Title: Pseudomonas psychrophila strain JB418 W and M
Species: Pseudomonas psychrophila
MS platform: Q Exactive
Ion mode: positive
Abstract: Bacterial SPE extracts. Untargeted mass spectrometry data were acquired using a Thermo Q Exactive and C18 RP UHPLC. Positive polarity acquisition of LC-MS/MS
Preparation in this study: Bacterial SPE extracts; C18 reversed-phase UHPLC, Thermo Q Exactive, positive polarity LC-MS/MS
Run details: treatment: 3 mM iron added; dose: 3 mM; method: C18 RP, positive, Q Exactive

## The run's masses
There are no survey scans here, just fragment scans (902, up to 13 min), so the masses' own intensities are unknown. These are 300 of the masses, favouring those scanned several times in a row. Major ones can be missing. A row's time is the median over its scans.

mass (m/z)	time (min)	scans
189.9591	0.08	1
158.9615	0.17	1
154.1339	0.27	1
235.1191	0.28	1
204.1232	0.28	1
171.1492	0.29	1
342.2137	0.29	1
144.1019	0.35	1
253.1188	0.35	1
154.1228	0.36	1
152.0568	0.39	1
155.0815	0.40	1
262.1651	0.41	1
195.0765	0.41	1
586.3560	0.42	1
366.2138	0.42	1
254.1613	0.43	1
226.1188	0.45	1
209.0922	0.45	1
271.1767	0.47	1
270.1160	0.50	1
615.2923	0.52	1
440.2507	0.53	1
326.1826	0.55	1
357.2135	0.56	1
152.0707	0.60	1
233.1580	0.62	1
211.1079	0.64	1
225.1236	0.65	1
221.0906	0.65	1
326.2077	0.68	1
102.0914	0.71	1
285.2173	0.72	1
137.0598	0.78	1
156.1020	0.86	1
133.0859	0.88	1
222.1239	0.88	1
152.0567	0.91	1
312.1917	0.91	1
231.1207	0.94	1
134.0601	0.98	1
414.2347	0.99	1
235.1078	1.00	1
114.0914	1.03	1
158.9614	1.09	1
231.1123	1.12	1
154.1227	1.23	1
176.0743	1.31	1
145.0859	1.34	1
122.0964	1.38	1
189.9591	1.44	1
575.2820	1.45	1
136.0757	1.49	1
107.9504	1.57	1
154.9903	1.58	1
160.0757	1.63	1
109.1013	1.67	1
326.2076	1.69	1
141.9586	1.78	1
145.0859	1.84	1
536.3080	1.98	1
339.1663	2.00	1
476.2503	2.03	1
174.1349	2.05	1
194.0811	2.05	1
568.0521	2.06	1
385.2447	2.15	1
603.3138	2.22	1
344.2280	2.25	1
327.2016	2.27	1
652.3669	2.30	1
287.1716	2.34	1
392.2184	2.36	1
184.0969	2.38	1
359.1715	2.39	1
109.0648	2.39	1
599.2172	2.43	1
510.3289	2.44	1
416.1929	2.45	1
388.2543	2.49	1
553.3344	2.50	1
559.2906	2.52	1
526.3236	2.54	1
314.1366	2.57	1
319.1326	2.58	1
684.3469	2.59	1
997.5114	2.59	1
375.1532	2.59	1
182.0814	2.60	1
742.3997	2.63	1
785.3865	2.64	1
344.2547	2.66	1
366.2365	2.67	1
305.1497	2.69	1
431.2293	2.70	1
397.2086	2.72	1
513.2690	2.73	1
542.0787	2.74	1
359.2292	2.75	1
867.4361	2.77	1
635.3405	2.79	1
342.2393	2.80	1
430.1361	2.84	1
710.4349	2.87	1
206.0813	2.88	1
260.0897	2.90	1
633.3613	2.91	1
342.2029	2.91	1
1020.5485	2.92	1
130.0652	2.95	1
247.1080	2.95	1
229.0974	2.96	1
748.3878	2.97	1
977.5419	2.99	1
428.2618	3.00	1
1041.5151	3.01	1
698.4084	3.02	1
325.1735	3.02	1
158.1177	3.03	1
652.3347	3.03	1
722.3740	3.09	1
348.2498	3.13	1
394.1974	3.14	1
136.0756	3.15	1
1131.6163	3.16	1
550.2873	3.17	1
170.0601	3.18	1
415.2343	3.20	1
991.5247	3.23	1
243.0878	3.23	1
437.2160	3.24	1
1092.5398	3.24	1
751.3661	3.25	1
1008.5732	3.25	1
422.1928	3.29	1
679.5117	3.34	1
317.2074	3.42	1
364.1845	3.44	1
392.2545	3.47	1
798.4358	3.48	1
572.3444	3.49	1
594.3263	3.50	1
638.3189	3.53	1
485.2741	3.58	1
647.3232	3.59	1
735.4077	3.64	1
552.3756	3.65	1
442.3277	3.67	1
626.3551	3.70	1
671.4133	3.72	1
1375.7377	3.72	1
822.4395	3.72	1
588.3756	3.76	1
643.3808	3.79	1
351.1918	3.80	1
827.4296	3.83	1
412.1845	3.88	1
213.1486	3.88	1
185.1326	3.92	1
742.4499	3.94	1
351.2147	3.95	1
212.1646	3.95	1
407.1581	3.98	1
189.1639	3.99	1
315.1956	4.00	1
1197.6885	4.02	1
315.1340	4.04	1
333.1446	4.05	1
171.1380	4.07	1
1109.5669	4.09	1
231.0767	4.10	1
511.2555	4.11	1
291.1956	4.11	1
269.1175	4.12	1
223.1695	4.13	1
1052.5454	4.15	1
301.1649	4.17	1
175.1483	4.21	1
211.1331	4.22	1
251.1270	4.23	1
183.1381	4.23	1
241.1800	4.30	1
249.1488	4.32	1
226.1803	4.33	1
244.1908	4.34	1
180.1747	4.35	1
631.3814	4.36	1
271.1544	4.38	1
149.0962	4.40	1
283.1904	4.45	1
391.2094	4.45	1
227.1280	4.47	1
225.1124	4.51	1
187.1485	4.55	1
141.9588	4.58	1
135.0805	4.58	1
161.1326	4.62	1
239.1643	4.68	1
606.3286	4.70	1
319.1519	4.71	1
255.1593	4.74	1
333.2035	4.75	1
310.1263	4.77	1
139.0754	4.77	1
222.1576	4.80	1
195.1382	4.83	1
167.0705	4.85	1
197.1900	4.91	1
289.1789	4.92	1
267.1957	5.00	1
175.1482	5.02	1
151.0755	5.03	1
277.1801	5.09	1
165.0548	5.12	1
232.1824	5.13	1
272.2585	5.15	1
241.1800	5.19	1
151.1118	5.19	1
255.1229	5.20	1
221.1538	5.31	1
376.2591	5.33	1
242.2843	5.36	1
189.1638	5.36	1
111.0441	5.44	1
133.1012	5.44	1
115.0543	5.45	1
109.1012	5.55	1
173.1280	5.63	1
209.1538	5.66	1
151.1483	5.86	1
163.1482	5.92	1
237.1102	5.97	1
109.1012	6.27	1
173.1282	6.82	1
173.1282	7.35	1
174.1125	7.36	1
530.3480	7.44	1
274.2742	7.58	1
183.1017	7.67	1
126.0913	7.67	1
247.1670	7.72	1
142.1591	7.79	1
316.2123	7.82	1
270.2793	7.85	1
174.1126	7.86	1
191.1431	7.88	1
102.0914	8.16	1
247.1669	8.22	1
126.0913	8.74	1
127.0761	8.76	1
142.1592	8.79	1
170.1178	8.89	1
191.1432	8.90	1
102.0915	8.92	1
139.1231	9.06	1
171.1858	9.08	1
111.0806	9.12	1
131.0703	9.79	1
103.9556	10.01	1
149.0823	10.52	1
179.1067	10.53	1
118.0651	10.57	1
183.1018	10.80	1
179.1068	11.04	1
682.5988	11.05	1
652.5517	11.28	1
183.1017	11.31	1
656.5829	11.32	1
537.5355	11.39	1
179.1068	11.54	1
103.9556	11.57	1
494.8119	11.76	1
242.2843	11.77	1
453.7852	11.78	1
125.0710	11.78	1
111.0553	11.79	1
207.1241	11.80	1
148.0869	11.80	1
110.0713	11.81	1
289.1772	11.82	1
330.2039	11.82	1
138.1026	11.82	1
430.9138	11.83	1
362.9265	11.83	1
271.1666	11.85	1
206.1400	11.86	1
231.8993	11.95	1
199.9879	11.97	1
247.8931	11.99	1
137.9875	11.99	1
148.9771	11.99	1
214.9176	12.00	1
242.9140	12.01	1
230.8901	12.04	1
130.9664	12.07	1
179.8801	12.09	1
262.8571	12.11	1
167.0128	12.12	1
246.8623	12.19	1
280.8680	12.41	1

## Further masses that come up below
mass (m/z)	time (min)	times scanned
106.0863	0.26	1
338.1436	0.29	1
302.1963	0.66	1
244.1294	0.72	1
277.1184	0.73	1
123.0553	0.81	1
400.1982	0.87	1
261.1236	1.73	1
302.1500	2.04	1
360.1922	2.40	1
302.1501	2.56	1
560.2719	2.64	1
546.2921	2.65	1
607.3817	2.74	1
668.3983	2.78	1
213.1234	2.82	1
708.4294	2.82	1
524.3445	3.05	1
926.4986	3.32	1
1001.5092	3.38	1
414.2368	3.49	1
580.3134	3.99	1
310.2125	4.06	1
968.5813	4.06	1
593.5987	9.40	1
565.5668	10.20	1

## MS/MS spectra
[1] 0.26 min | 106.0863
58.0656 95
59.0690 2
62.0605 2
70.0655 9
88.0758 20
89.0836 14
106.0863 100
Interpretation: Likely Diethanolamine, OCCNCCO (C4H11NO2, [M+H]+). Estimated probability 0.78.
Candidates for C4H11NO2 [M+H]+, with the chance of each: Diethanolamine, OCCNCCO, p=0.78 | not listed, p=0.22
Peaks: 58.0656 C3H8N+ (CH4O2 lost) | 70.0655 C4H8N+ (2 H2O lost) | 88.0758 C4H10NO+ (H2O lost) | 106.0863 C4H12NO2+ (precursor)

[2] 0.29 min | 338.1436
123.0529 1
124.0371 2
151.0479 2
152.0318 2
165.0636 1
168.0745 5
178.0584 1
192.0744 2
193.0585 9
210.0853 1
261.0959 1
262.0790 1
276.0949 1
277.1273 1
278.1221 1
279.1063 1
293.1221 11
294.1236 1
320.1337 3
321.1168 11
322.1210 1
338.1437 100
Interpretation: [M+Na]+ of C12H21N5O5; probably N2-Acetyl-glutaminyl-glutamamide, CC(=O)NC(CCC(N)=O)C(=O)NC(CCC(N)=O)C(N)=O or a near isomer. Estimated probability 0.77. Likely class: Carboxylic acids and derivatives.
Peaks: 123.0529 C4H8N2NaO+ | 124.0371 C4H7NNaO2+ | 151.0479 C5H8N2NaO2+ | 152.0318 C5H7NNaO3+ | 165.0636 C6H10N2NaO2+ | 168.0745 C5H11N3NaO2+ | 178.0584 C6H9N3NaO2+ | 192.0744 C7H11N3NaO2+ | 193.0585 C7H10N2NaO3+ | 210.0853 C7H13N3NaO3+ | 261.0959 C10H14N4NaO3+ (C2H7NO2 lost) | 262.0790 C10H13N3NaO4+ (C2H8N2O lost) | 276.0949 C11H15N3NaO4+ (CH6N2O lost) | 277.1273 C11H18N4NaO3+ (CH3NO2 lost) | 278.1221 C10H17N5NaO3+ (C2H4O2 lost) | 279.1063 C10H16N4NaO4+ (C2H5NO lost) | 293.1221 C11H18N4NaO4+ (CH3NO lost) | 320.1337 C12H19N5NaO4+ (H2O lost) | 321.1168 C12H18N4NaO5+ (NH3 lost) | 338.1437 C12H21N5NaO5+ (precursor)

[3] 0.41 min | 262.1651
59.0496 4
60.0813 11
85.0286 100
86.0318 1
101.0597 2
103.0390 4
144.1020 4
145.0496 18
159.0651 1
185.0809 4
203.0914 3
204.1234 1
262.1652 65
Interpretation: Lipid: CAR 5:0;O (C12H23NO5, [M+H]+). Only the carbons, unsaturation and extra oxygens of the chain are known.
Peaks: 59.0496 C3H7O+ | 60.0813 C3H10N+ | 85.0286 C4H5O2+ | 145.0496 C6H9O4+ | 262.1652 C12H24NO5+ (precursor)

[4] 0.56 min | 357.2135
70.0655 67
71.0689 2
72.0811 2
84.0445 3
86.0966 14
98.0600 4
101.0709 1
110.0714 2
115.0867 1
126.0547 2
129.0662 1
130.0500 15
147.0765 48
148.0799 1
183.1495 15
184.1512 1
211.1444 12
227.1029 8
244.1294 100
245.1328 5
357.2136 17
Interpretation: [M+H]+ of C16H28N4O5; a weak lead is Ile-Pro-Gln, CCC(C)C(N)C(=O)N1CCCC1C(=O)NC(CCC(N)=O)C(=O)O or something close to it. Estimated probability 0.53.
Candidates for C16H28N4O5 [M+H]+, with the chance of each: Ile-Pro-Gln, CCC(C)C(N)C(=O)N1CCCC1C(=O)NC(CCC(N)=O)C(=O)O, p=0.38 | Leu-Pro-Gln, CC(C)CC(N)C(=O)N1CCCC1C(=O)NC(CCC(N)=O)C(=O)O, p=0.20 | not listed, p=0.42
Peaks: 70.0655 C4H8N+ | 86.0966 C5H12N+ | 98.0600 C5H8NO+ | 130.0500 C5H8NO3+ | 147.0765 C5H11N2O3+ | 183.1495 C10H19N2O+ | 211.1444 C11H19N2O2+ | 227.1029 C10H15N2O4+ | 244.1294 C10H18N3O4+ | 357.2136 C16H29N4O5+ (precursor)

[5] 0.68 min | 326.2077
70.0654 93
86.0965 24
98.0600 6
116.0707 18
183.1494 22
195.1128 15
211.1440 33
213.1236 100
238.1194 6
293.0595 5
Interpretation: [M+H]+ of C16H27N3O4; a weak lead is Ile-Pro-Pro, CCC(C)C(N)C(=O)N1CCCC1C(=O)N1CCCC1C(=O)O or something close to it. Estimated probability 0.56. Likely class: Polypeptides.
Peaks: 70.0654 C4H8N+ | 86.0965 C5H12N+ | 98.0600 C5H8NO+ | 116.0707 C5H10NO2+ | 183.1494 C10H19N2O+ | 195.1128 C10H15N2O2+ | 211.1440 C11H19N2O2+ | 213.1236 C10H17N2O3+ | 238.1194 C11H16N3O3+ (C5H12O lost)

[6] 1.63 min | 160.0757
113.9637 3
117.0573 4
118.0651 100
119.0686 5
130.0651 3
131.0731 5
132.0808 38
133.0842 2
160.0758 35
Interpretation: [M+H]+, C10H9NO, c1ccc2[nH]cc(CC=O)c2c1, Indole-3-acetaldehyde [level 2] Stereochemistry is not determined. Class: Indoles and derivatives.
Peaks: 118.0651 C8H8N+ (C2H2O lost) | 130.0651 C9H8N+ indolylmethyl (quinolinium) | 132.0808 C9H10N+ (CO lost) | 160.0758 C10H10NO+ (precursor)

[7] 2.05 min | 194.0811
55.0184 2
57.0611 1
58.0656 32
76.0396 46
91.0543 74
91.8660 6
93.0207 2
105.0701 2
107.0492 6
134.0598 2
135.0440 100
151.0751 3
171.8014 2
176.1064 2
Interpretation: Likely Phenylacetylglycine, O=C(O)CNC(=O)Cc1ccccc1 (C10H11NO3, [M+H]+). Estimated probability 0.90. Likely class: Carboxylic acids and derivatives.
Candidates for C10H11NO3 [M+H]+, with the chance of each: Phenylacetylglycine, O=C(O)CNC(=O)Cc1ccccc1, p=0.90 | not listed, p=0.10
Peaks: 58.0656 C3H8N+ | 76.0396 C2H6NO2+ | 91.0543 C7H7+ benzyl/tropylium | 107.0492 C7H7O+ (C3H5NO2 lost) | 135.0440 C8H7O2+ (C2H5NO lost)

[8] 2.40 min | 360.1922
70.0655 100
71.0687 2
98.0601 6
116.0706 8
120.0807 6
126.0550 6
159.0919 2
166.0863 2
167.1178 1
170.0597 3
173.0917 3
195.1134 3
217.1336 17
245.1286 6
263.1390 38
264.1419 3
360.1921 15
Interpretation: [M+H]+ of C19H25N3O4; a weak lead is Pro-Pro-Phe, O=C(O)C(Cc1ccccc1)NC(=O)C1CCCN1C(=O)C1CCCN1 or something close to it. Estimated probability 0.52. Likely class: Polypeptides.
Candidates for C19H25N3O4 [M+H]+, with the chance of each: Pro-Pro-Phe, O=C(O)C(Cc1ccccc1)NC(=O)C1CCCN1C(=O)C1CCCN1, p=0.42 | not listed, p=0.58
Peaks: 70.0655 C4H8N+ | 98.0601 C5H8NO+ | 116.0706 C5H10NO2+ | 120.0807 C8H10N+ | 126.0550 C6H8NO2+ | 217.1336 C13H17N2O+ | 245.1286 C14H17N2O2+ | 263.1390 C14H19N2O3+ (C5H7NO lost) | 360.1921 C19H26N3O4+ (precursor)

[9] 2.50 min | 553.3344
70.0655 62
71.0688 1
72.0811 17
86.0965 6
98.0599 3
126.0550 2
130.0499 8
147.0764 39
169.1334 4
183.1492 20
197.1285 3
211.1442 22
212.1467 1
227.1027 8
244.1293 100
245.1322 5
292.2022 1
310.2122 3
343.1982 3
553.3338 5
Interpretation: [M+H]+ of C26H44N6O7; a weak lead is CC(C)CC(N)C(=O)N1CCCC1C(=O)NC(C(=O)N1CCCC1C(=O)NC(CCC(N)=O)C(=O)O)C(C)C or something close to it. Estimated probability 0.55.
Peaks: 70.0655 C4H8N+ | 72.0811 C4H10N+ | 86.0965 C5H12N+ | 130.0499 C5H8NO3+ | 147.0764 C5H11N2O3+ | 169.1334 C9H17N2O+ | 183.1492 C10H19N2O+ | 211.1442 C11H19N2O2+ | 227.1027 C10H15N2O4+ | 244.1293 C10H18N3O4+ | 553.3338 C26H45N6O7+ (precursor)

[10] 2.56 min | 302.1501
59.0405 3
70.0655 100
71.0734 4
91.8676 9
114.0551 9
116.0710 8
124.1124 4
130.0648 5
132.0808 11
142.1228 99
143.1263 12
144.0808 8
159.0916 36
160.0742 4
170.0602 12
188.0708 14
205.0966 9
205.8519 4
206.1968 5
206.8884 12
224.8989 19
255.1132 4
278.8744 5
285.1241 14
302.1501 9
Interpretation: [M+H]+ of C16H19N3O3; probably trp-pro, NC(Cc1c[nH]c2ccccc12)C(=O)N1CCCC1C(=O)O or a near isomer. Estimated probability 0.90. Likely class: Carboxylic acids and derivatives.
Peaks: 70.0655 C4H8N+ | 114.0551 C5H8NO2+ | 116.0710 C5H10NO2+ | 124.1124 C8H14N+ | 130.0648 C9H8N+ | 132.0808 C9H10N+ | 142.1228 C8H16NO+ | 144.0808 C10H10N+ | 159.0916 C10H11N2+ | 170.0602 C11H8NO+ | 188.0708 C11H10NO2+ | 205.0966 C11H13N2O2+ (C5H7NO lost) | 285.1241 C16H17N2O3+ (NH3 lost) | 302.1501 C16H20N3O3+ (precursor)

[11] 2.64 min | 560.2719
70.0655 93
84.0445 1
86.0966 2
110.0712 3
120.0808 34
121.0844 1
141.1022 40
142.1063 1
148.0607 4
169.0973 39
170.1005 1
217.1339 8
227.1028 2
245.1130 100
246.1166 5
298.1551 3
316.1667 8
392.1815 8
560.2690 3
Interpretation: [M+H]+ of C27H37N5O8; probably CC(N)C(=O)N1CCCC1C(=O)NC(Cc1ccccc1)C(=O)N1CCCC1C(=O)NC(CCC(=O)O)C(=O)O or a near isomer. Estimated probability 0.76. Likely class: Polypeptides.
Peaks: 70.0655 C4H8N+ | 120.0808 C8H10N+ | 141.1022 C7H13N2O+ | 169.0973 C8H13N2O2+ | 217.1339 C13H17N2O+ | 245.1130 C10H17N2O5+ | 392.1815 C19H26N3O6+ | 560.2690 C27H38N5O8+ (precursor)

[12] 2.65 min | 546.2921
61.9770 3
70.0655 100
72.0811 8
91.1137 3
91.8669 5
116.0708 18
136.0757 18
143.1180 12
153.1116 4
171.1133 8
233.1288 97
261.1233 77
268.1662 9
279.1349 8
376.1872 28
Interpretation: [M+H]+ of C27H39N5O7; a weak lead is CC(N)C(=O)NC(C(=O)N1CCCC1C(=O)NC(Cc1ccc(O)cc1)C(=O)N1CCCC1C(=O)O)C(C)C or something close to it. Estimated probability 0.57. Likely class: Polypeptides.
Peaks: 70.0655 C4H8N+ | 72.0811 C4H10N+ | 116.0708 C5H10NO2+ | 136.0757 C8H10NO+ | 143.1180 C7H15N2O+ | 171.1133 C8H15N2O2+ | 233.1288 C13H17N2O2+ | 261.1233 C14H17N2O3+ | 268.1662 C13H22N3O3+ | 279.1349 C14H19N2O4+ | 376.1872 C19H26N3O5+

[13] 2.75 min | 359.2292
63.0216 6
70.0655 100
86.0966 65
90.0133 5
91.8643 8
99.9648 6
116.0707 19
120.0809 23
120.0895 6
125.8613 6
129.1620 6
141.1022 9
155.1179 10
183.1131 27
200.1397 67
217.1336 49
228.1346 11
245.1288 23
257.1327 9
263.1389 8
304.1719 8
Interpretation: [M+H]+ of C16H30N4O5; a weak lead is Asn-Leu-Ile, CCC(C)C(NC(=O)C(CC(C)C)NC(=O)C(N)CC(N)=O)C(=O)O or something close to it. Estimated probability 0.51. Likely class: Polypeptides. This scan alone may not settle the call.
Peaks: 70.0655 C4H8N+ | 86.0966 C5H12N+ | 116.0707 C5H10NO2+ | 120.0809 C8H10N+ | 141.1022 C7H13N2O+ | 155.1179 C8H15N2O+ | 183.1131 C9H15N2O2+ | 200.1397 C9H18N3O2+ | 217.1336 C13H17N2O+ | 228.1346 C10H18N3O3+ | 245.1288 C14H17N2O2+ | 263.1389 C14H19N2O3+

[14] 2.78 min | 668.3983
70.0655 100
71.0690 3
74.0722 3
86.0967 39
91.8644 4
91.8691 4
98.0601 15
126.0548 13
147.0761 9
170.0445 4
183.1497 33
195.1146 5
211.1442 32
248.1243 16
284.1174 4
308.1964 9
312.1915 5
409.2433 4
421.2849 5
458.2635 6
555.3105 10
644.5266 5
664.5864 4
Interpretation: [M+H]+ of C31H53N7O9; a weak lead is CCC(C)C(N)C(=O)N1CCCC1C(=O)N1CCCC1C(=O)NC(CC(C)C)C(=O)NC(C(=O)NC(CCC(N)=O)C(=O)O)C(C)O or something close to it. Estimated probability 0.52. Likely class: Polypeptides.
Candidates for C31H53N7O9 [M+H]+, with the chance of each: CCC(C)C(N)C(=O)N1CCCC1C(=O)N1CCCC1C(=O)NC(CC(C)C)C(=O)NC(C(=O)NC(CCC(N)=O)C(=O)O)C(C)O, p=0.20 | not listed, p=0.80
Peaks: 70.0655 C4H8N+ | 86.0967 C5H12N+ | 98.0601 C5H8NO+ | 126.0548 C6H8NO2+ | 147.0761 C5H11N2O3+ | 170.0445 C7H8NO4+ | 183.1497 C10H19N2O+ | 211.1442 C11H19N2O2+ | 248.1243 C9H18N3O5+ | 308.1964 C16H26N3O3+ | 312.1915 C15H26N3O4+ | 409.2433 C19H37O9+

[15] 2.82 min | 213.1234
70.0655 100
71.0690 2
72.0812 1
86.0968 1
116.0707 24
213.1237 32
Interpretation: [M+H]+ of C10H16N2O3; a weak lead is Pro-Pro, O=C(O)C1CCCN1C(=O)C1CCCN1 or something close to it. Estimated probability 0.51. Likely class: Carboxylic acids and derivatives.
Candidates for C10H16N2O3 [M+H]+, with the chance of each: Pro-Pro, O=C(O)C1CCCN1C(=O)C1CCCN1, p=0.43 | not listed, p=0.57
Peaks: 70.0655 C4H8N+ | 116.0707 C5H10NO2+ (C5H7NO lost) | 213.1237 C10H17N2O3+ (precursor)

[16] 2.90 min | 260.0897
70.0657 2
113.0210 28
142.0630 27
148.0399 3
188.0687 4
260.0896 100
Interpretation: N-lactoyl-phenylalanine, CC(O)C(=O)NC(Cc1ccccc1)C(=O)O; C12H15NO4, [M+Na]+. No standard was run. Estimated probability 0.93. Likely class: Carboxylic acids and derivatives.
Candidates for C12H15NO4 [M+Na]+, with the chance of each: N-lactoyl-phenylalanine, CC(O)C(=O)NC(Cc1ccccc1)C(=O)O, p=0.93 | not listed, p=0.07
Peaks: 70.0657 C4H8N+ | 113.0210 C3H6NaO3+ | 142.0630 C8H9NNa+ | 148.0399 C8H6NO2+ | 188.0687 C9H11NNaO2+ (C3H4O2 lost) | 260.0896 C12H15NNaO4+ (precursor)

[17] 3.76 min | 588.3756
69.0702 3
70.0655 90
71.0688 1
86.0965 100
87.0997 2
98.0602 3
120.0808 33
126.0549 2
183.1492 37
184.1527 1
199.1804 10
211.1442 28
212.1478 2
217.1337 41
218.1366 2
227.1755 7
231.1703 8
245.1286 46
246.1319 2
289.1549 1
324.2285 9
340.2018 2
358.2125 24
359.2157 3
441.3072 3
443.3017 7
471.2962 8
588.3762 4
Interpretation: [M+H]+ of C31H49N5O6; a weak lead is CCC(C)C(NC(=O)C1CCCN1C(=O)C(N)Cc1ccccc1)C(=O)NC(CC(C)C)C(=O)NC(C(=O)O)C(C)C or something close to it. Estimated probability 0.53. Likely class: Polypeptides.
Peaks: 70.0655 C4H8N+ | 86.0965 C5H12N+ | 120.0808 C8H10N+ | 183.1492 C10H19N2O+ | 199.1804 C11H23N2O+ | 211.1442 C11H19N2O2+ | 217.1337 C13H17N2O+ | 227.1755 C12H23N2O2+ | 231.1703 C11H23N2O3+ | 245.1286 C14H17N2O2+ | 324.2285 C17H30N3O3+ | 358.2125 C20H28N3O3+ | 443.3017 C25H39N4O3+ | 471.2962 C26H39N4O4+ | 588.3762 C31H50N5O6+ (precursor)

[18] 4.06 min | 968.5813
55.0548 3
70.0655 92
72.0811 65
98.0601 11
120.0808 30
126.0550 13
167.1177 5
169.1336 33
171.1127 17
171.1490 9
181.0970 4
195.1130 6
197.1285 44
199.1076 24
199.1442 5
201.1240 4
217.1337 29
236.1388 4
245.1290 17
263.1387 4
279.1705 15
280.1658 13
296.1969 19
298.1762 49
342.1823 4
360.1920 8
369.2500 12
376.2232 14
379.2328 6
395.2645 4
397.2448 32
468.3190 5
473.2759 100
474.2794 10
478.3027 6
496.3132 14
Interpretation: [M+H]+ of C49H77N9O11; a weak lead is CC(C)CC(NC(=O)C(Cc1ccccc1)NC(=O)C1CCCN1C(=O)C1CCCN1C(=O)C(NC(=O)C(NC(=O)C(NC(=O)C1CCCN1C(=O)C(N)C(C)O)C(C)C)C(C)C)C(C)C)C(=O)O or something close to it. Estimated probability 0.51. Likely class: Polypeptides.
Candidates for C49H77N9O11 [M+H]+, with the chance of each: CC(C)CC(NC(=O)C(Cc1ccccc1)NC(=O)C1CCCN1C(=O)C1CCCN1C(=O)C(NC(=O)C(NC(=O)C(NC(=O)C1CCCN1C(=O)C(N)C(C)O)C(C)C)C(C)C)C(C)C)C(=O)O, p=0.29 | not listed, p=0.71
Peaks: 70.0655 C4H8N+ | 72.0811 C4H10N+ | 98.0601 C5H8NO+ | 120.0808 C8H10N+ | 126.0550 C6H8NO2+ | 167.1177 C9H15N2O+ | 169.1336 C9H17N2O+ | 171.1127 C8H15N2O2+ | 171.1490 C9H19N2O+ | 181.0970 C9H13N2O2+ | 195.1130 C10H15N2O2+ | 197.1285 C10H17N2O2+ | 199.1076 C9H15N2O3+ | 199.1442 C10H19N2O2+ | 201.1240 C9H17N2O3+ | 217.1337 C13H17N2O+ | 245.1290 C14H17N2O2+ | 279.1705 C15H23N2O3+ | 280.1658 C14H22N3O3+ | 296.1969 C15H26N3O3+ | 298.1762 C14H24N3O4+ | 360.1920 C19H26N3O4+ | 369.2500 C18H33N4O4+ | 376.2232 C20H30N3O4+ | 379.2328 C18H35O8+ | 397.2448 C19H33N4O5+

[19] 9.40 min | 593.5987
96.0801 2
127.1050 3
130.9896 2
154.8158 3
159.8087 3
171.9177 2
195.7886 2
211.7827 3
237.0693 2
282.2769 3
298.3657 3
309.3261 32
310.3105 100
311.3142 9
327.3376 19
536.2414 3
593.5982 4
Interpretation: [M+H]+ of C38H76N2O2; probably CCCCCCCCCCCCCCCCCC(=O)NCCNC(=O)CCCCCCCCCCCCCCCCC or a near isomer. Estimated probability 0.74. Likely class: Fatty Acyls.
Peaks: 309.3261 C20H41N2+ | 310.3105 C20H40NO+ | 327.3376 C20H43N2O+ | 593.5982 C38H77N2O2+ (precursor)

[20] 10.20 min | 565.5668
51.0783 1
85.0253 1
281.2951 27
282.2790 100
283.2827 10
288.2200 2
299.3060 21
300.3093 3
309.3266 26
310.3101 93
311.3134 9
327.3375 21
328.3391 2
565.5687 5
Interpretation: [M+H]+ of C36H72N2O2; probably N-[2-(hexadecanoylamino)ethyl]octadecanamide, CCCCCCCCCCCCCCCCCC(=O)NCCNC(=O)CCCCCCCCCCCCCCC or a near isomer. Estimated probability 0.73. Likely class: Fatty Acyls.
Peaks: 281.2951 C18H37N2+ | 282.2790 C18H36NO+ | 299.3060 C18H39N2O+ | 309.3266 C20H41N2+ | 310.3101 C20H40NO+ | 327.3375 C20H43N2O+ | 565.5687 C36H73N2O2+ (precursor)

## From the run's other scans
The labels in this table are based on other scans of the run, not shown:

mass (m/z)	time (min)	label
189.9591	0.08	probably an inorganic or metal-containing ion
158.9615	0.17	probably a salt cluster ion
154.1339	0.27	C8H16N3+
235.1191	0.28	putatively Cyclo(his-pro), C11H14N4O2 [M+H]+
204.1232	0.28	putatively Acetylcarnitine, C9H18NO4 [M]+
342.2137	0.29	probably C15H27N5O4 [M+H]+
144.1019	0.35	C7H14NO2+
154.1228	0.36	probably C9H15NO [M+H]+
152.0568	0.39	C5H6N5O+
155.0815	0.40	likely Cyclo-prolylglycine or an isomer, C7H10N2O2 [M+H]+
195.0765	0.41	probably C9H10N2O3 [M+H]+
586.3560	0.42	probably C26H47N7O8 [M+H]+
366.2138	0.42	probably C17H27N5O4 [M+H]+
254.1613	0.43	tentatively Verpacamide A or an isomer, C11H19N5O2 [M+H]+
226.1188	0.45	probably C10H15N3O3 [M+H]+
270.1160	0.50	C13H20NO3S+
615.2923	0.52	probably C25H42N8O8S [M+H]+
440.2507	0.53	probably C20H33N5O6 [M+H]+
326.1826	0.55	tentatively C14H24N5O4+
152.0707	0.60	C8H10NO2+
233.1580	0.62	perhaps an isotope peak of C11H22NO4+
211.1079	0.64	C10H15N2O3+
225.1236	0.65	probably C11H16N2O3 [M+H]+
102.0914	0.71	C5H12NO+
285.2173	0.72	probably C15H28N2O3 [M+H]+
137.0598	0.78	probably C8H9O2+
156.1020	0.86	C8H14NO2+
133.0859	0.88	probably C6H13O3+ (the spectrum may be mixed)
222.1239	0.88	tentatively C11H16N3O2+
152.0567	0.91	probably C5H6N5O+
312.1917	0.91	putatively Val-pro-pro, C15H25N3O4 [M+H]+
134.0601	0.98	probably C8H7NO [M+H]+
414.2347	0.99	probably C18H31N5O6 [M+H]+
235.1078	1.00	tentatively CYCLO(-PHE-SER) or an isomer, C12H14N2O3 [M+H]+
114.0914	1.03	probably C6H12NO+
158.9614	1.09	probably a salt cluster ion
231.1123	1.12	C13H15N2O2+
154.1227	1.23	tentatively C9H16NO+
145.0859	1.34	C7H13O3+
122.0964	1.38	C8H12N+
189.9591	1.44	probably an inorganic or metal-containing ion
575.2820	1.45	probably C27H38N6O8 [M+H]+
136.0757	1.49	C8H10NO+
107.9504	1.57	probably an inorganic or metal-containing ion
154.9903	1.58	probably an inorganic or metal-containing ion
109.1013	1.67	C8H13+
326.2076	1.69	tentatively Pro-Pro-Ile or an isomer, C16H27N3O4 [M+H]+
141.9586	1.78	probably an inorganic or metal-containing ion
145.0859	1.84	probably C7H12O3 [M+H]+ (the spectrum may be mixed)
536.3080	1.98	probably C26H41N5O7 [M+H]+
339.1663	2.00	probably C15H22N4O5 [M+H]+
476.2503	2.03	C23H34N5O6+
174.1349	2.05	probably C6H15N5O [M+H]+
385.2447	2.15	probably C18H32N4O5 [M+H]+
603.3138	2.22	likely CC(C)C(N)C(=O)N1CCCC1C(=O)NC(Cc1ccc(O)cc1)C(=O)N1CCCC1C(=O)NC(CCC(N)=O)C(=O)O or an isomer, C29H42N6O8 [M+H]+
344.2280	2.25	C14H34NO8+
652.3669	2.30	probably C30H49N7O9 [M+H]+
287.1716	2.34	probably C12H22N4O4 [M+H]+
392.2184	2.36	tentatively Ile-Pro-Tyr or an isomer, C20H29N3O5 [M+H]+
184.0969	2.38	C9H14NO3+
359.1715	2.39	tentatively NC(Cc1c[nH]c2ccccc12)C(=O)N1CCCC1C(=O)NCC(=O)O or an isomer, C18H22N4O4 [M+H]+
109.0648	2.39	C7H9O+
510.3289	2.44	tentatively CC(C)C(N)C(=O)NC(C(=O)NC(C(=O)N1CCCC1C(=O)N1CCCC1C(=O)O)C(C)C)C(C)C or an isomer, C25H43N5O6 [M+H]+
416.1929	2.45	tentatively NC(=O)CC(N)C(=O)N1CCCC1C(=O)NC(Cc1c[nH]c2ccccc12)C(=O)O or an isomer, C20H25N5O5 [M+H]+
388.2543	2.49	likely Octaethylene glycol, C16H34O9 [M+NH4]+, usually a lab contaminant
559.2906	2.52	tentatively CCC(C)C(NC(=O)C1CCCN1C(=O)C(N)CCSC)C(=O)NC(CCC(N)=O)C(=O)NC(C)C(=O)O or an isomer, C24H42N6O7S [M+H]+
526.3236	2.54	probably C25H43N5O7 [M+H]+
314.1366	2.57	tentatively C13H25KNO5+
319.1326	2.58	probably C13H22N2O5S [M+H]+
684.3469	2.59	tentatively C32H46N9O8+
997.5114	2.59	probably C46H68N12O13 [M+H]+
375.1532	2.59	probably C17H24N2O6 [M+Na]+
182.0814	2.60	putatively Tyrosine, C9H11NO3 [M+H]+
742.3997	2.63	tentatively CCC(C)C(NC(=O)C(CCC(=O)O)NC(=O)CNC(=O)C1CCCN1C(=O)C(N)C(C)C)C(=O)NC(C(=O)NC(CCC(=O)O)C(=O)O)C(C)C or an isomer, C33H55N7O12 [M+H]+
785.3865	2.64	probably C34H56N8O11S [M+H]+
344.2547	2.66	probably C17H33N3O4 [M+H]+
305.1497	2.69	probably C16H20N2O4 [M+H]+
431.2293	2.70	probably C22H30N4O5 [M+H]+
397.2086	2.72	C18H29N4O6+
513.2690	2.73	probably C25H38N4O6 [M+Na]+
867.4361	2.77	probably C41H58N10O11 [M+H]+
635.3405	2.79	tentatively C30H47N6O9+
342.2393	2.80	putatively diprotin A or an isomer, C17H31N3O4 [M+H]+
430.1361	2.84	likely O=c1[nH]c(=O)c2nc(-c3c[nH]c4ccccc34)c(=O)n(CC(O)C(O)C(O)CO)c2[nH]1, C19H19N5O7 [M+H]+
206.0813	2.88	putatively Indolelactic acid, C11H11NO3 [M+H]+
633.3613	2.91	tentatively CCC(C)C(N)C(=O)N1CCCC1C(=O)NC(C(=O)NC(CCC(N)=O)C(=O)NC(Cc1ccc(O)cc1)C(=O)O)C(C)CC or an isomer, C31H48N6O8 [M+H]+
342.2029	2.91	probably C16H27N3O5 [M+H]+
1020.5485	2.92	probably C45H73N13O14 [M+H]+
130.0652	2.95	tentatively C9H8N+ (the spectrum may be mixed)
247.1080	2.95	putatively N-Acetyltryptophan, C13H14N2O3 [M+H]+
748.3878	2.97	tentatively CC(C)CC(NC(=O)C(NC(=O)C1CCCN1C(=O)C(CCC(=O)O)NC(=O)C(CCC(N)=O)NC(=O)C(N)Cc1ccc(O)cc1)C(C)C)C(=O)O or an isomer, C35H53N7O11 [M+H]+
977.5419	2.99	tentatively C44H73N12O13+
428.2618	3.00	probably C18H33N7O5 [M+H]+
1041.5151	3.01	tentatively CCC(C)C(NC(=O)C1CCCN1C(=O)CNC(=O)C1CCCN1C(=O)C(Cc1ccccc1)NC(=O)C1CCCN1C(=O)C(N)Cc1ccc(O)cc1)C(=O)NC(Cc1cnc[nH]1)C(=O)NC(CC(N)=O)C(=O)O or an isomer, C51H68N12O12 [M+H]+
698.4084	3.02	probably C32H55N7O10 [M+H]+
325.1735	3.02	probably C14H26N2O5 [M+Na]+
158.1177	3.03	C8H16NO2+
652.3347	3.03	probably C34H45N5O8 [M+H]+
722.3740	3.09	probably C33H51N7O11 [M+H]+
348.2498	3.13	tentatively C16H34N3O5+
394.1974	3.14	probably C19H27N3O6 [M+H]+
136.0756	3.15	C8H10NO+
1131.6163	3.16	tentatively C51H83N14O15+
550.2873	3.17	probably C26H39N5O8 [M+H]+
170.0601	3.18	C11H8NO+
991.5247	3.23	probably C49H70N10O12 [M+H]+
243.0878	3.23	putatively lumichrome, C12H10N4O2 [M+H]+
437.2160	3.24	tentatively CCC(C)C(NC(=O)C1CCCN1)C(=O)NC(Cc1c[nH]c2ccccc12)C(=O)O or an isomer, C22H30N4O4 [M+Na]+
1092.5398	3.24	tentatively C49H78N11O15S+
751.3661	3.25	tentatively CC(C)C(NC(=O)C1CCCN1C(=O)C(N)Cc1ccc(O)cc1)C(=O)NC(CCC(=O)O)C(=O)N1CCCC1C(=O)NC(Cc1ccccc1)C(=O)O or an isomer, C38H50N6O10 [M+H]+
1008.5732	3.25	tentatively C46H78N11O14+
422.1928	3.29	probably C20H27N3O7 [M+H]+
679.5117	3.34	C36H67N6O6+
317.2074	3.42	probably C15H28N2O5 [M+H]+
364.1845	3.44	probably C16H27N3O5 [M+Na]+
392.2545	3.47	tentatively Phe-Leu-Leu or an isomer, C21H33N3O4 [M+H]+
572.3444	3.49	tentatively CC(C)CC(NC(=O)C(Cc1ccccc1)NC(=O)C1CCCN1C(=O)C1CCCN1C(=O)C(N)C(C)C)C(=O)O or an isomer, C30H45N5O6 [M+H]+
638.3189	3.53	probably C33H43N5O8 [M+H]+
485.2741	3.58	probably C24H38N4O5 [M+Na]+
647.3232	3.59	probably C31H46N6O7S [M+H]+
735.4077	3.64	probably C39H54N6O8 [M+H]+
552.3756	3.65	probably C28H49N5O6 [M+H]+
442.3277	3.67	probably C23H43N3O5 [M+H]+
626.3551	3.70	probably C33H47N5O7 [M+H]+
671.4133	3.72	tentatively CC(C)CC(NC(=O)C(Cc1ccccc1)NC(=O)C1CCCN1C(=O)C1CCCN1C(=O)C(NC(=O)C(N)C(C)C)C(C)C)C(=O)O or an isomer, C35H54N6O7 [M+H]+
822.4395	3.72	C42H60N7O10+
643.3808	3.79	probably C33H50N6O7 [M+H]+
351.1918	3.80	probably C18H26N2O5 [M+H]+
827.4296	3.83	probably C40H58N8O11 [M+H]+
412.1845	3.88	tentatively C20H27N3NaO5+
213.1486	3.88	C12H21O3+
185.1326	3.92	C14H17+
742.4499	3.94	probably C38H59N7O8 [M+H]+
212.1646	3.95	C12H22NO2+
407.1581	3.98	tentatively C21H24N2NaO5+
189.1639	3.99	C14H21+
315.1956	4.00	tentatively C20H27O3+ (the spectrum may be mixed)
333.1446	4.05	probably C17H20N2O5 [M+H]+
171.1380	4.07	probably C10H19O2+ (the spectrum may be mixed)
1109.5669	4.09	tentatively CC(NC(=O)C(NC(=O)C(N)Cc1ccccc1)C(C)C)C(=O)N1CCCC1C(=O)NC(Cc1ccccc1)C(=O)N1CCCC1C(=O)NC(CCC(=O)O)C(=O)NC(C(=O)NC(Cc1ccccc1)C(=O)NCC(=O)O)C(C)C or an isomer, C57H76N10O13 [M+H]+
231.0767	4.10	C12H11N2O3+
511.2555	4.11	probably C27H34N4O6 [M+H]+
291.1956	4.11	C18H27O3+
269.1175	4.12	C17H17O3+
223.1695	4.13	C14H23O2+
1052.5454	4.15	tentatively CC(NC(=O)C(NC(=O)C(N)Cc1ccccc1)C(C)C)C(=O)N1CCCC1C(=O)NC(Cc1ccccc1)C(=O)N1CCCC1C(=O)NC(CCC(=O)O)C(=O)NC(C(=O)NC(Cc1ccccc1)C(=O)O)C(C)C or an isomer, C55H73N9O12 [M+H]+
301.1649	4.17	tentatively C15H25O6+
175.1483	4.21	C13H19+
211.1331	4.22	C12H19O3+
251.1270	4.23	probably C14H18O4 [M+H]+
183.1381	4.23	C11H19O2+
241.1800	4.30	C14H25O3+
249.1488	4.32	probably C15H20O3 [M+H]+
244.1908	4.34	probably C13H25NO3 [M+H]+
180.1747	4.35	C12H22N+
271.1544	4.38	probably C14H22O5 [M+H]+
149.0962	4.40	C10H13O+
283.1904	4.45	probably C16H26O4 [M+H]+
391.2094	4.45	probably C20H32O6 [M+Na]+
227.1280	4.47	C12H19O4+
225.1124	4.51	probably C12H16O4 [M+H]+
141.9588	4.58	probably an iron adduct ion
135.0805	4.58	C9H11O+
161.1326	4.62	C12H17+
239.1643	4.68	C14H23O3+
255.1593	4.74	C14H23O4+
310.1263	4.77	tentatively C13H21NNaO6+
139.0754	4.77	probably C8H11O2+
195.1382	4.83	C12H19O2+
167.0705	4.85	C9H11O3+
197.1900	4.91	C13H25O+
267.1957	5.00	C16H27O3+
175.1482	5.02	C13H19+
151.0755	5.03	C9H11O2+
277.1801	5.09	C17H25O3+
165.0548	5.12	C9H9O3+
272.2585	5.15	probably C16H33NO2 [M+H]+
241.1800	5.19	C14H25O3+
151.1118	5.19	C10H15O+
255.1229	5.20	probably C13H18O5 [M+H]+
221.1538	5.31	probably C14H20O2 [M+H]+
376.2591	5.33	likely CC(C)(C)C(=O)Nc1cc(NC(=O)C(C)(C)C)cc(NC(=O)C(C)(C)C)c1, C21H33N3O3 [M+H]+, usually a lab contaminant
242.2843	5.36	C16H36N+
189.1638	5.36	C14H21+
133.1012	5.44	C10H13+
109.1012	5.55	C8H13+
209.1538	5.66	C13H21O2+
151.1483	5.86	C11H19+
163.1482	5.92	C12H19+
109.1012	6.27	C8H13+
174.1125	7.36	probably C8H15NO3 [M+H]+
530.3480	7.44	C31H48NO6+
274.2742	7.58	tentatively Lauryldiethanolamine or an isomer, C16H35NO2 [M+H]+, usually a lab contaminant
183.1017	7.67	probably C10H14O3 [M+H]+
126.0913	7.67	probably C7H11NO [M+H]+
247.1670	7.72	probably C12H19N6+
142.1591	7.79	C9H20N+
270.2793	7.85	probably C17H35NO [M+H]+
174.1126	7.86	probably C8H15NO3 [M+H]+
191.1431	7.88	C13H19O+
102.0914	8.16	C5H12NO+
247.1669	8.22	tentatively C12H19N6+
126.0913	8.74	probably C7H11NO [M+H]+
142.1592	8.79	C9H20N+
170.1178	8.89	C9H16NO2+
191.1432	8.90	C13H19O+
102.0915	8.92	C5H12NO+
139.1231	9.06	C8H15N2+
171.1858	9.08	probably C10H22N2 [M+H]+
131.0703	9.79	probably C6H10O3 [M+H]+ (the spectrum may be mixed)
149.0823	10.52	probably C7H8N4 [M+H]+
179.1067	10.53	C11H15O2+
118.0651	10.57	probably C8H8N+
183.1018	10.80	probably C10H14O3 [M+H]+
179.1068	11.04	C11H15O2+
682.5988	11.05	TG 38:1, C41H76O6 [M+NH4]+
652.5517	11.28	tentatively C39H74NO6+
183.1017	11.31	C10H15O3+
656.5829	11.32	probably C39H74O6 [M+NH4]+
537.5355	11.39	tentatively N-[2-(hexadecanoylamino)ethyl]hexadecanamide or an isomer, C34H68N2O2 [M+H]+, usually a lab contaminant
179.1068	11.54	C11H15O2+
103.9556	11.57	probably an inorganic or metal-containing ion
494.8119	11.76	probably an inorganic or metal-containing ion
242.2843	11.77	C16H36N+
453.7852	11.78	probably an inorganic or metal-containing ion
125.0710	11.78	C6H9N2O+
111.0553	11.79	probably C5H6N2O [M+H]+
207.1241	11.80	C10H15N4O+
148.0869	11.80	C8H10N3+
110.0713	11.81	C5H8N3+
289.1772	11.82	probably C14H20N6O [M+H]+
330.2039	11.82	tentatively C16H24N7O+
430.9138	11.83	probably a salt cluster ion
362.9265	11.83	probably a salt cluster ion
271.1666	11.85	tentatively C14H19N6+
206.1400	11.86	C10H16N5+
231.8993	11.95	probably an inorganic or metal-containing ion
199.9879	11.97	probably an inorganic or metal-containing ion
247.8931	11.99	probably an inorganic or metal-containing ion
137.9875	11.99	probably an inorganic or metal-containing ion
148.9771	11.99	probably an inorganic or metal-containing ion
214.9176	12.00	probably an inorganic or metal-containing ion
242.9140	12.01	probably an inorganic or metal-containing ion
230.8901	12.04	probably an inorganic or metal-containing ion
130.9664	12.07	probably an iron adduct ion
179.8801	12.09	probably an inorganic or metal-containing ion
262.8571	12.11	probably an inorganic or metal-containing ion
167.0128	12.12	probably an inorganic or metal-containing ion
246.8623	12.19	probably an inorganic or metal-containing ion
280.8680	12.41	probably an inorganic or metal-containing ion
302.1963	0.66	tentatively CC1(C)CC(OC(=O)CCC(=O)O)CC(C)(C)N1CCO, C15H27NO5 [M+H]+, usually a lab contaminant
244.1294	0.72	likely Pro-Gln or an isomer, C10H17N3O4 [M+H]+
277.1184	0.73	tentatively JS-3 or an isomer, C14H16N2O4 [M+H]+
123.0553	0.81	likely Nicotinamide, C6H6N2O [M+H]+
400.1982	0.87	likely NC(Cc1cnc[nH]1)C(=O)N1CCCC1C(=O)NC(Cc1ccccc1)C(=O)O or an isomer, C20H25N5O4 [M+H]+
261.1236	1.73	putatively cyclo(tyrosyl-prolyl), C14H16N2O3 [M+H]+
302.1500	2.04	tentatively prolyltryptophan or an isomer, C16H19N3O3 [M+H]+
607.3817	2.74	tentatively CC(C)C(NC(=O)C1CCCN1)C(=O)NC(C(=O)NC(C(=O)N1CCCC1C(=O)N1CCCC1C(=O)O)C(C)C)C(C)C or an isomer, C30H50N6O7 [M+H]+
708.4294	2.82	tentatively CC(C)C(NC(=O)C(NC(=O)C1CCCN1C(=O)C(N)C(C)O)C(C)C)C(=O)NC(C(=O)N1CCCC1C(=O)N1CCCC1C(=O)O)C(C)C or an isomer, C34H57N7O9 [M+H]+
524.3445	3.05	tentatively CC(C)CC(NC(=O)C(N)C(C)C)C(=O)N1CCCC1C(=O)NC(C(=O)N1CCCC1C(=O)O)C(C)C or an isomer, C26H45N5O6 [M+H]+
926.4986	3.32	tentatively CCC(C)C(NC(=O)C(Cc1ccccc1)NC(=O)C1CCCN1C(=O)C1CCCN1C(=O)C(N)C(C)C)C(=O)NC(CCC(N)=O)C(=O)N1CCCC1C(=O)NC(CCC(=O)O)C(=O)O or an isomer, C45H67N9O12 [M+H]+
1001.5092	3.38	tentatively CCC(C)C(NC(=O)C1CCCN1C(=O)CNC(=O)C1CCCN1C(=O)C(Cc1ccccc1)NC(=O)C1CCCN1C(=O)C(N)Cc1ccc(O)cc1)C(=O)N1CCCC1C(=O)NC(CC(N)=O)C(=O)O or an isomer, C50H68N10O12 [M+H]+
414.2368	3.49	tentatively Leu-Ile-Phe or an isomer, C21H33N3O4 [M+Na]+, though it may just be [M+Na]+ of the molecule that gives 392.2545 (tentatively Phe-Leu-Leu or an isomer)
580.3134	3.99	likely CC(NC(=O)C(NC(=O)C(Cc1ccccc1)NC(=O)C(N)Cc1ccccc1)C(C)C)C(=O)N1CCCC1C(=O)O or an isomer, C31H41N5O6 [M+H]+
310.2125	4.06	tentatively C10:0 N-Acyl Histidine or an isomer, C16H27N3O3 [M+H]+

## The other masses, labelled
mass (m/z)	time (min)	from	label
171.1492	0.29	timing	probably [M+NH4]+ of the molecule that gives 154.1228 (C9H15NO)
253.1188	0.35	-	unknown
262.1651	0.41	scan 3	CAR 5:0;O, C12H23NO5 [M+H]+
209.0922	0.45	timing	probably [M+H-NH3]+ of the molecule that gives 226.1188 (C10H15N3O3)
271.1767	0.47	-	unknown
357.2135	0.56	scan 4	tentatively Ile-Pro-Gln or an isomer, C16H28N4O5 [M+H]+
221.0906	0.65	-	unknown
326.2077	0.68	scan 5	tentatively Ile-Pro-Pro or an isomer, C16H27N3O4 [M+H]+
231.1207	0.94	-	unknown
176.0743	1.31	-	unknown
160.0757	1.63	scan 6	putatively Indole-3-acetaldehyde, C10H9NO [M+H]+
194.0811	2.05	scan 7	likely Phenylacetylglycine, C10H11NO3 [M+H]+
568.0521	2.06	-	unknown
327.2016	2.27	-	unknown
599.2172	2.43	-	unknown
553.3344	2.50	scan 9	tentatively CC(C)CC(N)C(=O)N1CCCC1C(=O)NC(C(=O)N1CCCC1C(=O)NC(CCC(N)=O)C(=O)O)C(C)C or an isomer, C26H44N6O7 [M+H]+
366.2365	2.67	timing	probably [M+Na]+ of the molecule that gives 344.2547 (C17H33N3O4)
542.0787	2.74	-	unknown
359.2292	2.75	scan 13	tentatively Asn-Leu-Ile or an isomer, C16H30N4O5 [M+H]+
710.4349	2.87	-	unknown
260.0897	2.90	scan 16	N-lactoyl-phenylalanine, C12H15NO4 [M+Na]+
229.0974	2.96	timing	probably [M+H-H2O]+ of the molecule that gives 247.1080 (putatively N-Acetyltryptophan)
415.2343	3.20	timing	probably [M+H]+ of the molecule that gives 437.2160 (C22H30N4O4)
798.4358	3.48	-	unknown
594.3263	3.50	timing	probably [M+Na]+ of the molecule that gives 572.3444 (C30H45N5O6)
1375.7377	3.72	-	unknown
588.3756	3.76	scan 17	tentatively CCC(C)C(NC(=O)C1CCCN1C(=O)C(N)Cc1ccccc1)C(=O)NC(CC(C)C)C(=O)NC(C(=O)O)C(C)C or an isomer, C31H49N5O6 [M+H]+
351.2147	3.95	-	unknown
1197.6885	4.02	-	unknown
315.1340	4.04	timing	probably [M+H-H2O]+ of the molecule that gives 333.1446 (C17H20N2O5)
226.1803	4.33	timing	probably [M+H-H2O]+ of the molecule that gives 244.1908 (C13H25NO3)
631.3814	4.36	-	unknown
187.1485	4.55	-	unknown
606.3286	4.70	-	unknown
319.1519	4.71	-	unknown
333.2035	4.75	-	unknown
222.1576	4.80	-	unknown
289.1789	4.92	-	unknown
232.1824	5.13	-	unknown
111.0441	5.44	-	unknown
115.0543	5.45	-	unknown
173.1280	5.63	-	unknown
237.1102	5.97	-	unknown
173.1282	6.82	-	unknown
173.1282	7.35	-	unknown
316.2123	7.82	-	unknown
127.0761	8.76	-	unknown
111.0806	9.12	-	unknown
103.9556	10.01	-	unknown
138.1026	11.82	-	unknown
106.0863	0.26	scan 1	likely Diethanolamine, C4H11NO2 [M+H]+, usually a lab contaminant
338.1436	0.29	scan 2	likely N2-Acetyl-glutaminyl-glutamamide or an isomer, C12H21N5O5 [M+Na]+
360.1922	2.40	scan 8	tentatively Pro-Pro-Phe or an isomer, C19H25N3O4 [M+H]+
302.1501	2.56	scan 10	likely trp-pro or an isomer, C16H19N3O3 [M+H]+
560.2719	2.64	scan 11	likely CC(N)C(=O)N1CCCC1C(=O)NC(Cc1ccccc1)C(=O)N1CCCC1C(=O)NC(CCC(=O)O)C(=O)O or an isomer, C27H37N5O8 [M+H]+
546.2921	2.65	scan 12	tentatively CC(N)C(=O)NC(C(=O)N1CCCC1C(=O)NC(Cc1ccc(O)cc1)C(=O)N1CCCC1C(=O)O)C(C)C or an isomer, C27H39N5O7 [M+H]+
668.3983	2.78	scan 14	tentatively CCC(C)C(N)C(=O)N1CCCC1C(=O)N1CCCC1C(=O)NC(CC(C)C)C(=O)NC(C(=O)NC(CCC(N)=O)C(=O)O)C(C)O or an isomer, C31H53N7O9 [M+H]+
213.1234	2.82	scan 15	tentatively Pro-Pro or an isomer, C10H16N2O3 [M+H]+
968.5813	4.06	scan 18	tentatively CC(C)CC(NC(=O)C(Cc1ccccc1)NC(=O)C1CCCN1C(=O)C1CCCN1C(=O)C(NC(=O)C(NC(=O)C(NC(=O)C1CCCN1C(=O)C(N)C(C)O)C(C)C)C(C)C)C(C)C)C(=O)O or an isomer, C49H77N9O11 [M+H]+
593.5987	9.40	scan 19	likely CCCCCCCCCCCCCCCCCC(=O)NCCNC(=O)CCCCCCCCCCCCCCCCC or an isomer, C38H76N2O2 [M+H]+, usually a lab contaminant
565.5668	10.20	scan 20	likely N-[2-(hexadecanoylamino)ethyl]octadecanamide or an isomer, C36H72N2O2 [M+H]+, usually a lab contaminant

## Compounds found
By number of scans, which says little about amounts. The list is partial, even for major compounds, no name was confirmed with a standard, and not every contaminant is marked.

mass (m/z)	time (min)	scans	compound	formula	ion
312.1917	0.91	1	putatively Val-pro-pro	C15H25N3O4	[M+H]+
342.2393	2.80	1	putatively diprotin A or an isomer	C17H31N3O4	[M+H]+
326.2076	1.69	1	tentatively Pro-Pro-Ile or an isomer	C16H27N3O4	[M+H]+
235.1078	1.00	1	tentatively CYCLO(-PHE-SER) or an isomer	C12H14N2O3	[M+H]+
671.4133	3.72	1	tentatively CC(C)CC(NC(=O)C(Cc1ccccc1)NC(=O)C1CCCN1C(=O)C1CCCN1C(=O)C(NC(=O)C(N)C(C)C)C(C)C)C(=O)O or an isomer	C35H54N6O7	[M+H]+
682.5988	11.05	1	TG 38:1	C41H76O6	[M+NH4]+
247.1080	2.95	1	putatively N-Acetyltryptophan	C13H14N2O3	[M+H]+
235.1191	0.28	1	putatively Cyclo(his-pro)	C11H14N4O2	[M+H]+
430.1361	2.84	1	likely O=c1[nH]c(=O)c2nc(-c3c[nH]c4ccccc34)c(=O)n(CC(O)C(O)C(O)CO)c2[nH]1	C19H19N5O7	[M+H]+
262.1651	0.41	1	CAR 5:0;O	C12H23NO5	[M+H]+
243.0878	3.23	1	putatively lumichrome	C12H10N4O2	[M+H]+
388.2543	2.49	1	likely Octaethylene glycol, usually a lab contaminant	C16H34O9	[M+NH4]+
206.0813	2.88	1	putatively Indolelactic acid	C11H11NO3	[M+H]+
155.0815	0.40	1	likely Cyclo-prolylglycine or an isomer	C7H10N2O2	[M+H]+
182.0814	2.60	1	putatively Tyrosine	C9H11NO3	[M+H]+
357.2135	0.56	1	tentatively Ile-Pro-Gln or an isomer	C16H28N4O5	[M+H]+
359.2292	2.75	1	tentatively Asn-Leu-Ile or an isomer	C16H30N4O5	[M+H]+
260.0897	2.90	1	N-lactoyl-phenylalanine	C12H15NO4	[M+Na]+
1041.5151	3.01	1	tentatively CCC(C)C(NC(=O)C1CCCN1C(=O)CNC(=O)C1CCCN1C(=O)C(Cc1ccccc1)NC(=O)C1CCCN1C(=O)C(N)Cc1ccc(O)cc1)C(=O)NC(Cc1cnc[nH]1)C(=O)NC(CC(N)=O)C(=O)O or an isomer	C51H68N12O12	[M+H]+
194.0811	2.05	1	likely Phenylacetylglycine	C10H11NO3	[M+H]+
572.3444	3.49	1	tentatively CC(C)CC(NC(=O)C(Cc1ccccc1)NC(=O)C1CCCN1C(=O)C1CCCN1C(=O)C(N)C(C)C)C(=O)O or an isomer	C30H45N5O6	[M+H]+
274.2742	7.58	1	tentatively Lauryldiethanolamine or an isomer, usually a lab contaminant	C16H35NO2	[M+H]+
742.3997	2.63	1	tentatively CCC(C)C(NC(=O)C(CCC(=O)O)NC(=O)CNC(=O)C1CCCN1C(=O)C(N)C(C)C)C(=O)NC(C(=O)NC(CCC(=O)O)C(=O)O)C(C)C or an isomer	C33H55N7O12	[M+H]+
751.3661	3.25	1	tentatively CC(C)C(NC(=O)C1CCCN1C(=O)C(N)Cc1ccc(O)cc1)C(=O)NC(CCC(=O)O)C(=O)N1CCCC1C(=O)NC(Cc1ccccc1)C(=O)O or an isomer	C38H50N6O10	[M+H]+
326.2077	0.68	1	tentatively Ile-Pro-Pro or an isomer	C16H27N3O4	[M+H]+
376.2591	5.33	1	likely CC(C)(C)C(=O)Nc1cc(NC(=O)C(C)(C)C)cc(NC(=O)C(C)(C)C)c1, usually a lab contaminant	C21H33N3O3	[M+H]+
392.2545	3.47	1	tentatively Phe-Leu-Leu or an isomer	C21H33N3O4	[M+H]+
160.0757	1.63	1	putatively Indole-3-acetaldehyde	C10H9NO	[M+H]+
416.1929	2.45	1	tentatively NC(=O)CC(N)C(=O)N1CCCC1C(=O)NC(Cc1c[nH]c2ccccc12)C(=O)O or an isomer	C20H25N5O5	[M+H]+
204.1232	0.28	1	putatively Acetylcarnitine	C9H18NO4	[M]+
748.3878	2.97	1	tentatively CC(C)CC(NC(=O)C(NC(=O)C1CCCN1C(=O)C(CCC(=O)O)NC(=O)C(CCC(N)=O)NC(=O)C(N)Cc1ccc(O)cc1)C(C)C)C(=O)O or an isomer	C35H53N7O11	[M+H]+
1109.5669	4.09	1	tentatively CC(NC(=O)C(NC(=O)C(N)Cc1ccccc1)C(C)C)C(=O)N1CCCC1C(=O)NC(Cc1ccccc1)C(=O)N1CCCC1C(=O)NC(CCC(=O)O)C(=O)NC(C(=O)NC(Cc1ccccc1)C(=O)NCC(=O)O)C(C)C or an isomer	C57H76N10O13	[M+H]+
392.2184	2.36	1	tentatively Ile-Pro-Tyr or an isomer	C20H29N3O5	[M+H]+
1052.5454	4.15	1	tentatively CC(NC(=O)C(NC(=O)C(N)Cc1ccccc1)C(C)C)C(=O)N1CCCC1C(=O)NC(Cc1ccccc1)C(=O)N1CCCC1C(=O)NC(CCC(=O)O)C(=O)NC(C(=O)NC(Cc1ccccc1)C(=O)O)C(C)C or an isomer	C55H73N9O12	[M+H]+
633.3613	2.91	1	tentatively CCC(C)C(N)C(=O)N1CCCC1C(=O)NC(C(=O)NC(CCC(N)=O)C(=O)NC(Cc1ccc(O)cc1)C(=O)O)C(C)CC or an isomer	C31H48N6O8	[M+H]+
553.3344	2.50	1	tentatively CC(C)CC(N)C(=O)N1CCCC1C(=O)NC(C(=O)N1CCCC1C(=O)NC(CCC(N)=O)C(=O)O)C(C)C or an isomer	C26H44N6O7	[M+H]+
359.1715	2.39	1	tentatively NC(Cc1c[nH]c2ccccc12)C(=O)N1CCCC1C(=O)NCC(=O)O or an isomer	C18H22N4O4	[M+H]+
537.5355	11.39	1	tentatively N-[2-(hexadecanoylamino)ethyl]hexadecanamide or an isomer, usually a lab contaminant	C34H68N2O2	[M+H]+
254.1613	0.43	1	tentatively Verpacamide A or an isomer	C11H19N5O2	[M+H]+
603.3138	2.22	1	likely CC(C)C(N)C(=O)N1CCCC1C(=O)NC(Cc1ccc(O)cc1)C(=O)N1CCCC1C(=O)NC(CCC(N)=O)C(=O)O or an isomer	C29H42N6O8	[M+H]+
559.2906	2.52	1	tentatively CCC(C)C(NC(=O)C1CCCN1C(=O)C(N)CCSC)C(=O)NC(CCC(N)=O)C(=O)NC(C)C(=O)O or an isomer	C24H42N6O7S	[M+H]+
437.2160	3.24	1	tentatively CCC(C)C(NC(=O)C1CCCN1)C(=O)NC(Cc1c[nH]c2ccccc12)C(=O)O or an isomer	C22H30N4O4	[M+Na]+
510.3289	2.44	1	tentatively CC(C)C(N)C(=O)NC(C(=O)NC(C(=O)N1CCCC1C(=O)N1CCCC1C(=O)O)C(C)C)C(C)C or an isomer	C25H43N5O6	[M+H]+
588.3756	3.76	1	tentatively CCC(C)C(NC(=O)C1CCCN1C(=O)C(N)Cc1ccccc1)C(=O)NC(CC(C)C)C(=O)NC(C(=O)O)C(C)C or an isomer	C31H49N5O6	[M+H]+
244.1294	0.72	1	likely Pro-Gln or an isomer	C10H17N3O4	[M+H]+
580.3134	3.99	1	likely CC(NC(=O)C(NC(=O)C(Cc1ccccc1)NC(=O)C(N)Cc1ccccc1)C(C)C)C(=O)N1CCCC1C(=O)O or an isomer	C31H41N5O6	[M+H]+
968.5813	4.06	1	tentatively CC(C)CC(NC(=O)C(Cc1ccccc1)NC(=O)C1CCCN1C(=O)C1CCCN1C(=O)C(NC(=O)C(NC(=O)C(NC(=O)C1CCCN1C(=O)C(N)C(C)O)C(C)C)C(C)C)C(C)C)C(=O)O or an isomer	C49H77N9O11	[M+H]+
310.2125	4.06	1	tentatively C10:0 N-Acyl Histidine or an isomer	C16H27N3O3	[M+H]+
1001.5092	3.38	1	tentatively CCC(C)C(NC(=O)C1CCCN1C(=O)CNC(=O)C1CCCN1C(=O)C(Cc1ccccc1)NC(=O)C1CCCN1C(=O)C(N)Cc1ccc(O)cc1)C(=O)N1CCCC1C(=O)NC(CC(N)=O)C(=O)O or an isomer	C50H68N10O12	[M+H]+
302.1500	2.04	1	tentatively prolyltryptophan or an isomer	C16H19N3O3	[M+H]+
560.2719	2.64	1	likely CC(N)C(=O)N1CCCC1C(=O)NC(Cc1ccccc1)C(=O)N1CCCC1C(=O)NC(CCC(=O)O)C(=O)O or an isomer	C27H37N5O8	[M+H]+
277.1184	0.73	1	tentatively JS-3 or an isomer	C14H16N2O4	[M+H]+
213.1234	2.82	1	tentatively Pro-Pro or an isomer	C10H16N2O3	[M+H]+
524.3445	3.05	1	tentatively CC(C)CC(NC(=O)C(N)C(C)C)C(=O)N1CCCC1C(=O)NC(C(=O)N1CCCC1C(=O)O)C(C)C or an isomer	C26H45N5O6	[M+H]+
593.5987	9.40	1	likely CCCCCCCCCCCCCCCCCC(=O)NCCNC(=O)CCCCCCCCCCCCCCCCC or an isomer, usually a lab contaminant	C38H76N2O2	[M+H]+
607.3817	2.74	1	tentatively CC(C)C(NC(=O)C1CCCN1)C(=O)NC(C(=O)NC(C(=O)N1CCCC1C(=O)N1CCCC1C(=O)O)C(C)C)C(C)C or an isomer	C30H50N6O7	[M+H]+
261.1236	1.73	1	putatively cyclo(tyrosyl-prolyl)	C14H16N2O3	[M+H]+
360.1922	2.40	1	tentatively Pro-Pro-Phe or an isomer	C19H25N3O4	[M+H]+
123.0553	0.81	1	likely Nicotinamide	C6H6N2O	[M+H]+
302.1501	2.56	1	likely trp-pro or an isomer	C16H19N3O3	[M+H]+
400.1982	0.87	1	likely NC(Cc1cnc[nH]1)C(=O)N1CCCC1C(=O)NC(Cc1ccccc1)C(=O)O or an isomer	C20H25N5O4	[M+H]+
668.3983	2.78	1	tentatively CCC(C)C(N)C(=O)N1CCCC1C(=O)N1CCCC1C(=O)NC(CC(C)C)C(=O)NC(C(=O)NC(CCC(N)=O)C(=O)O)C(C)O or an isomer	C31H53N7O9	[M+H]+
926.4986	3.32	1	tentatively CCC(C)C(NC(=O)C(Cc1ccccc1)NC(=O)C1CCCN1C(=O)C1CCCN1C(=O)C(N)C(C)C)C(=O)NC(CCC(N)=O)C(=O)N1CCCC1C(=O)NC(CCC(=O)O)C(=O)O or an isomer	C45H67N9O12	[M+H]+
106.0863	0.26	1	likely Diethanolamine, usually a lab contaminant	C4H11NO2	[M+H]+
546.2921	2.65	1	tentatively CC(N)C(=O)NC(C(=O)N1CCCC1C(=O)NC(Cc1ccc(O)cc1)C(=O)N1CCCC1C(=O)O)C(C)C or an isomer	C27H39N5O7	[M+H]+
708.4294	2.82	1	tentatively CC(C)C(NC(=O)C(NC(=O)C1CCCN1C(=O)C(N)C(C)O)C(C)C)C(=O)NC(C(=O)N1CCCC1C(=O)N1CCCC1C(=O)O)C(C)C or an isomer	C34H57N7O9	[M+H]+
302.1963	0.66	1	tentatively CC1(C)CC(OC(=O)CCC(=O)O)CC(C)(C)N1CCO, usually a lab contaminant	C15H27NO5	[M+H]+
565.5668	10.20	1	likely N-[2-(hexadecanoylamino)ethyl]octadecanamide or an isomer, usually a lab contaminant	C36H72N2O2	[M+H]+
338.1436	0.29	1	likely N2-Acetyl-glutaminyl-glutamamide or an isomer	C12H21N5O5	[M+Na]+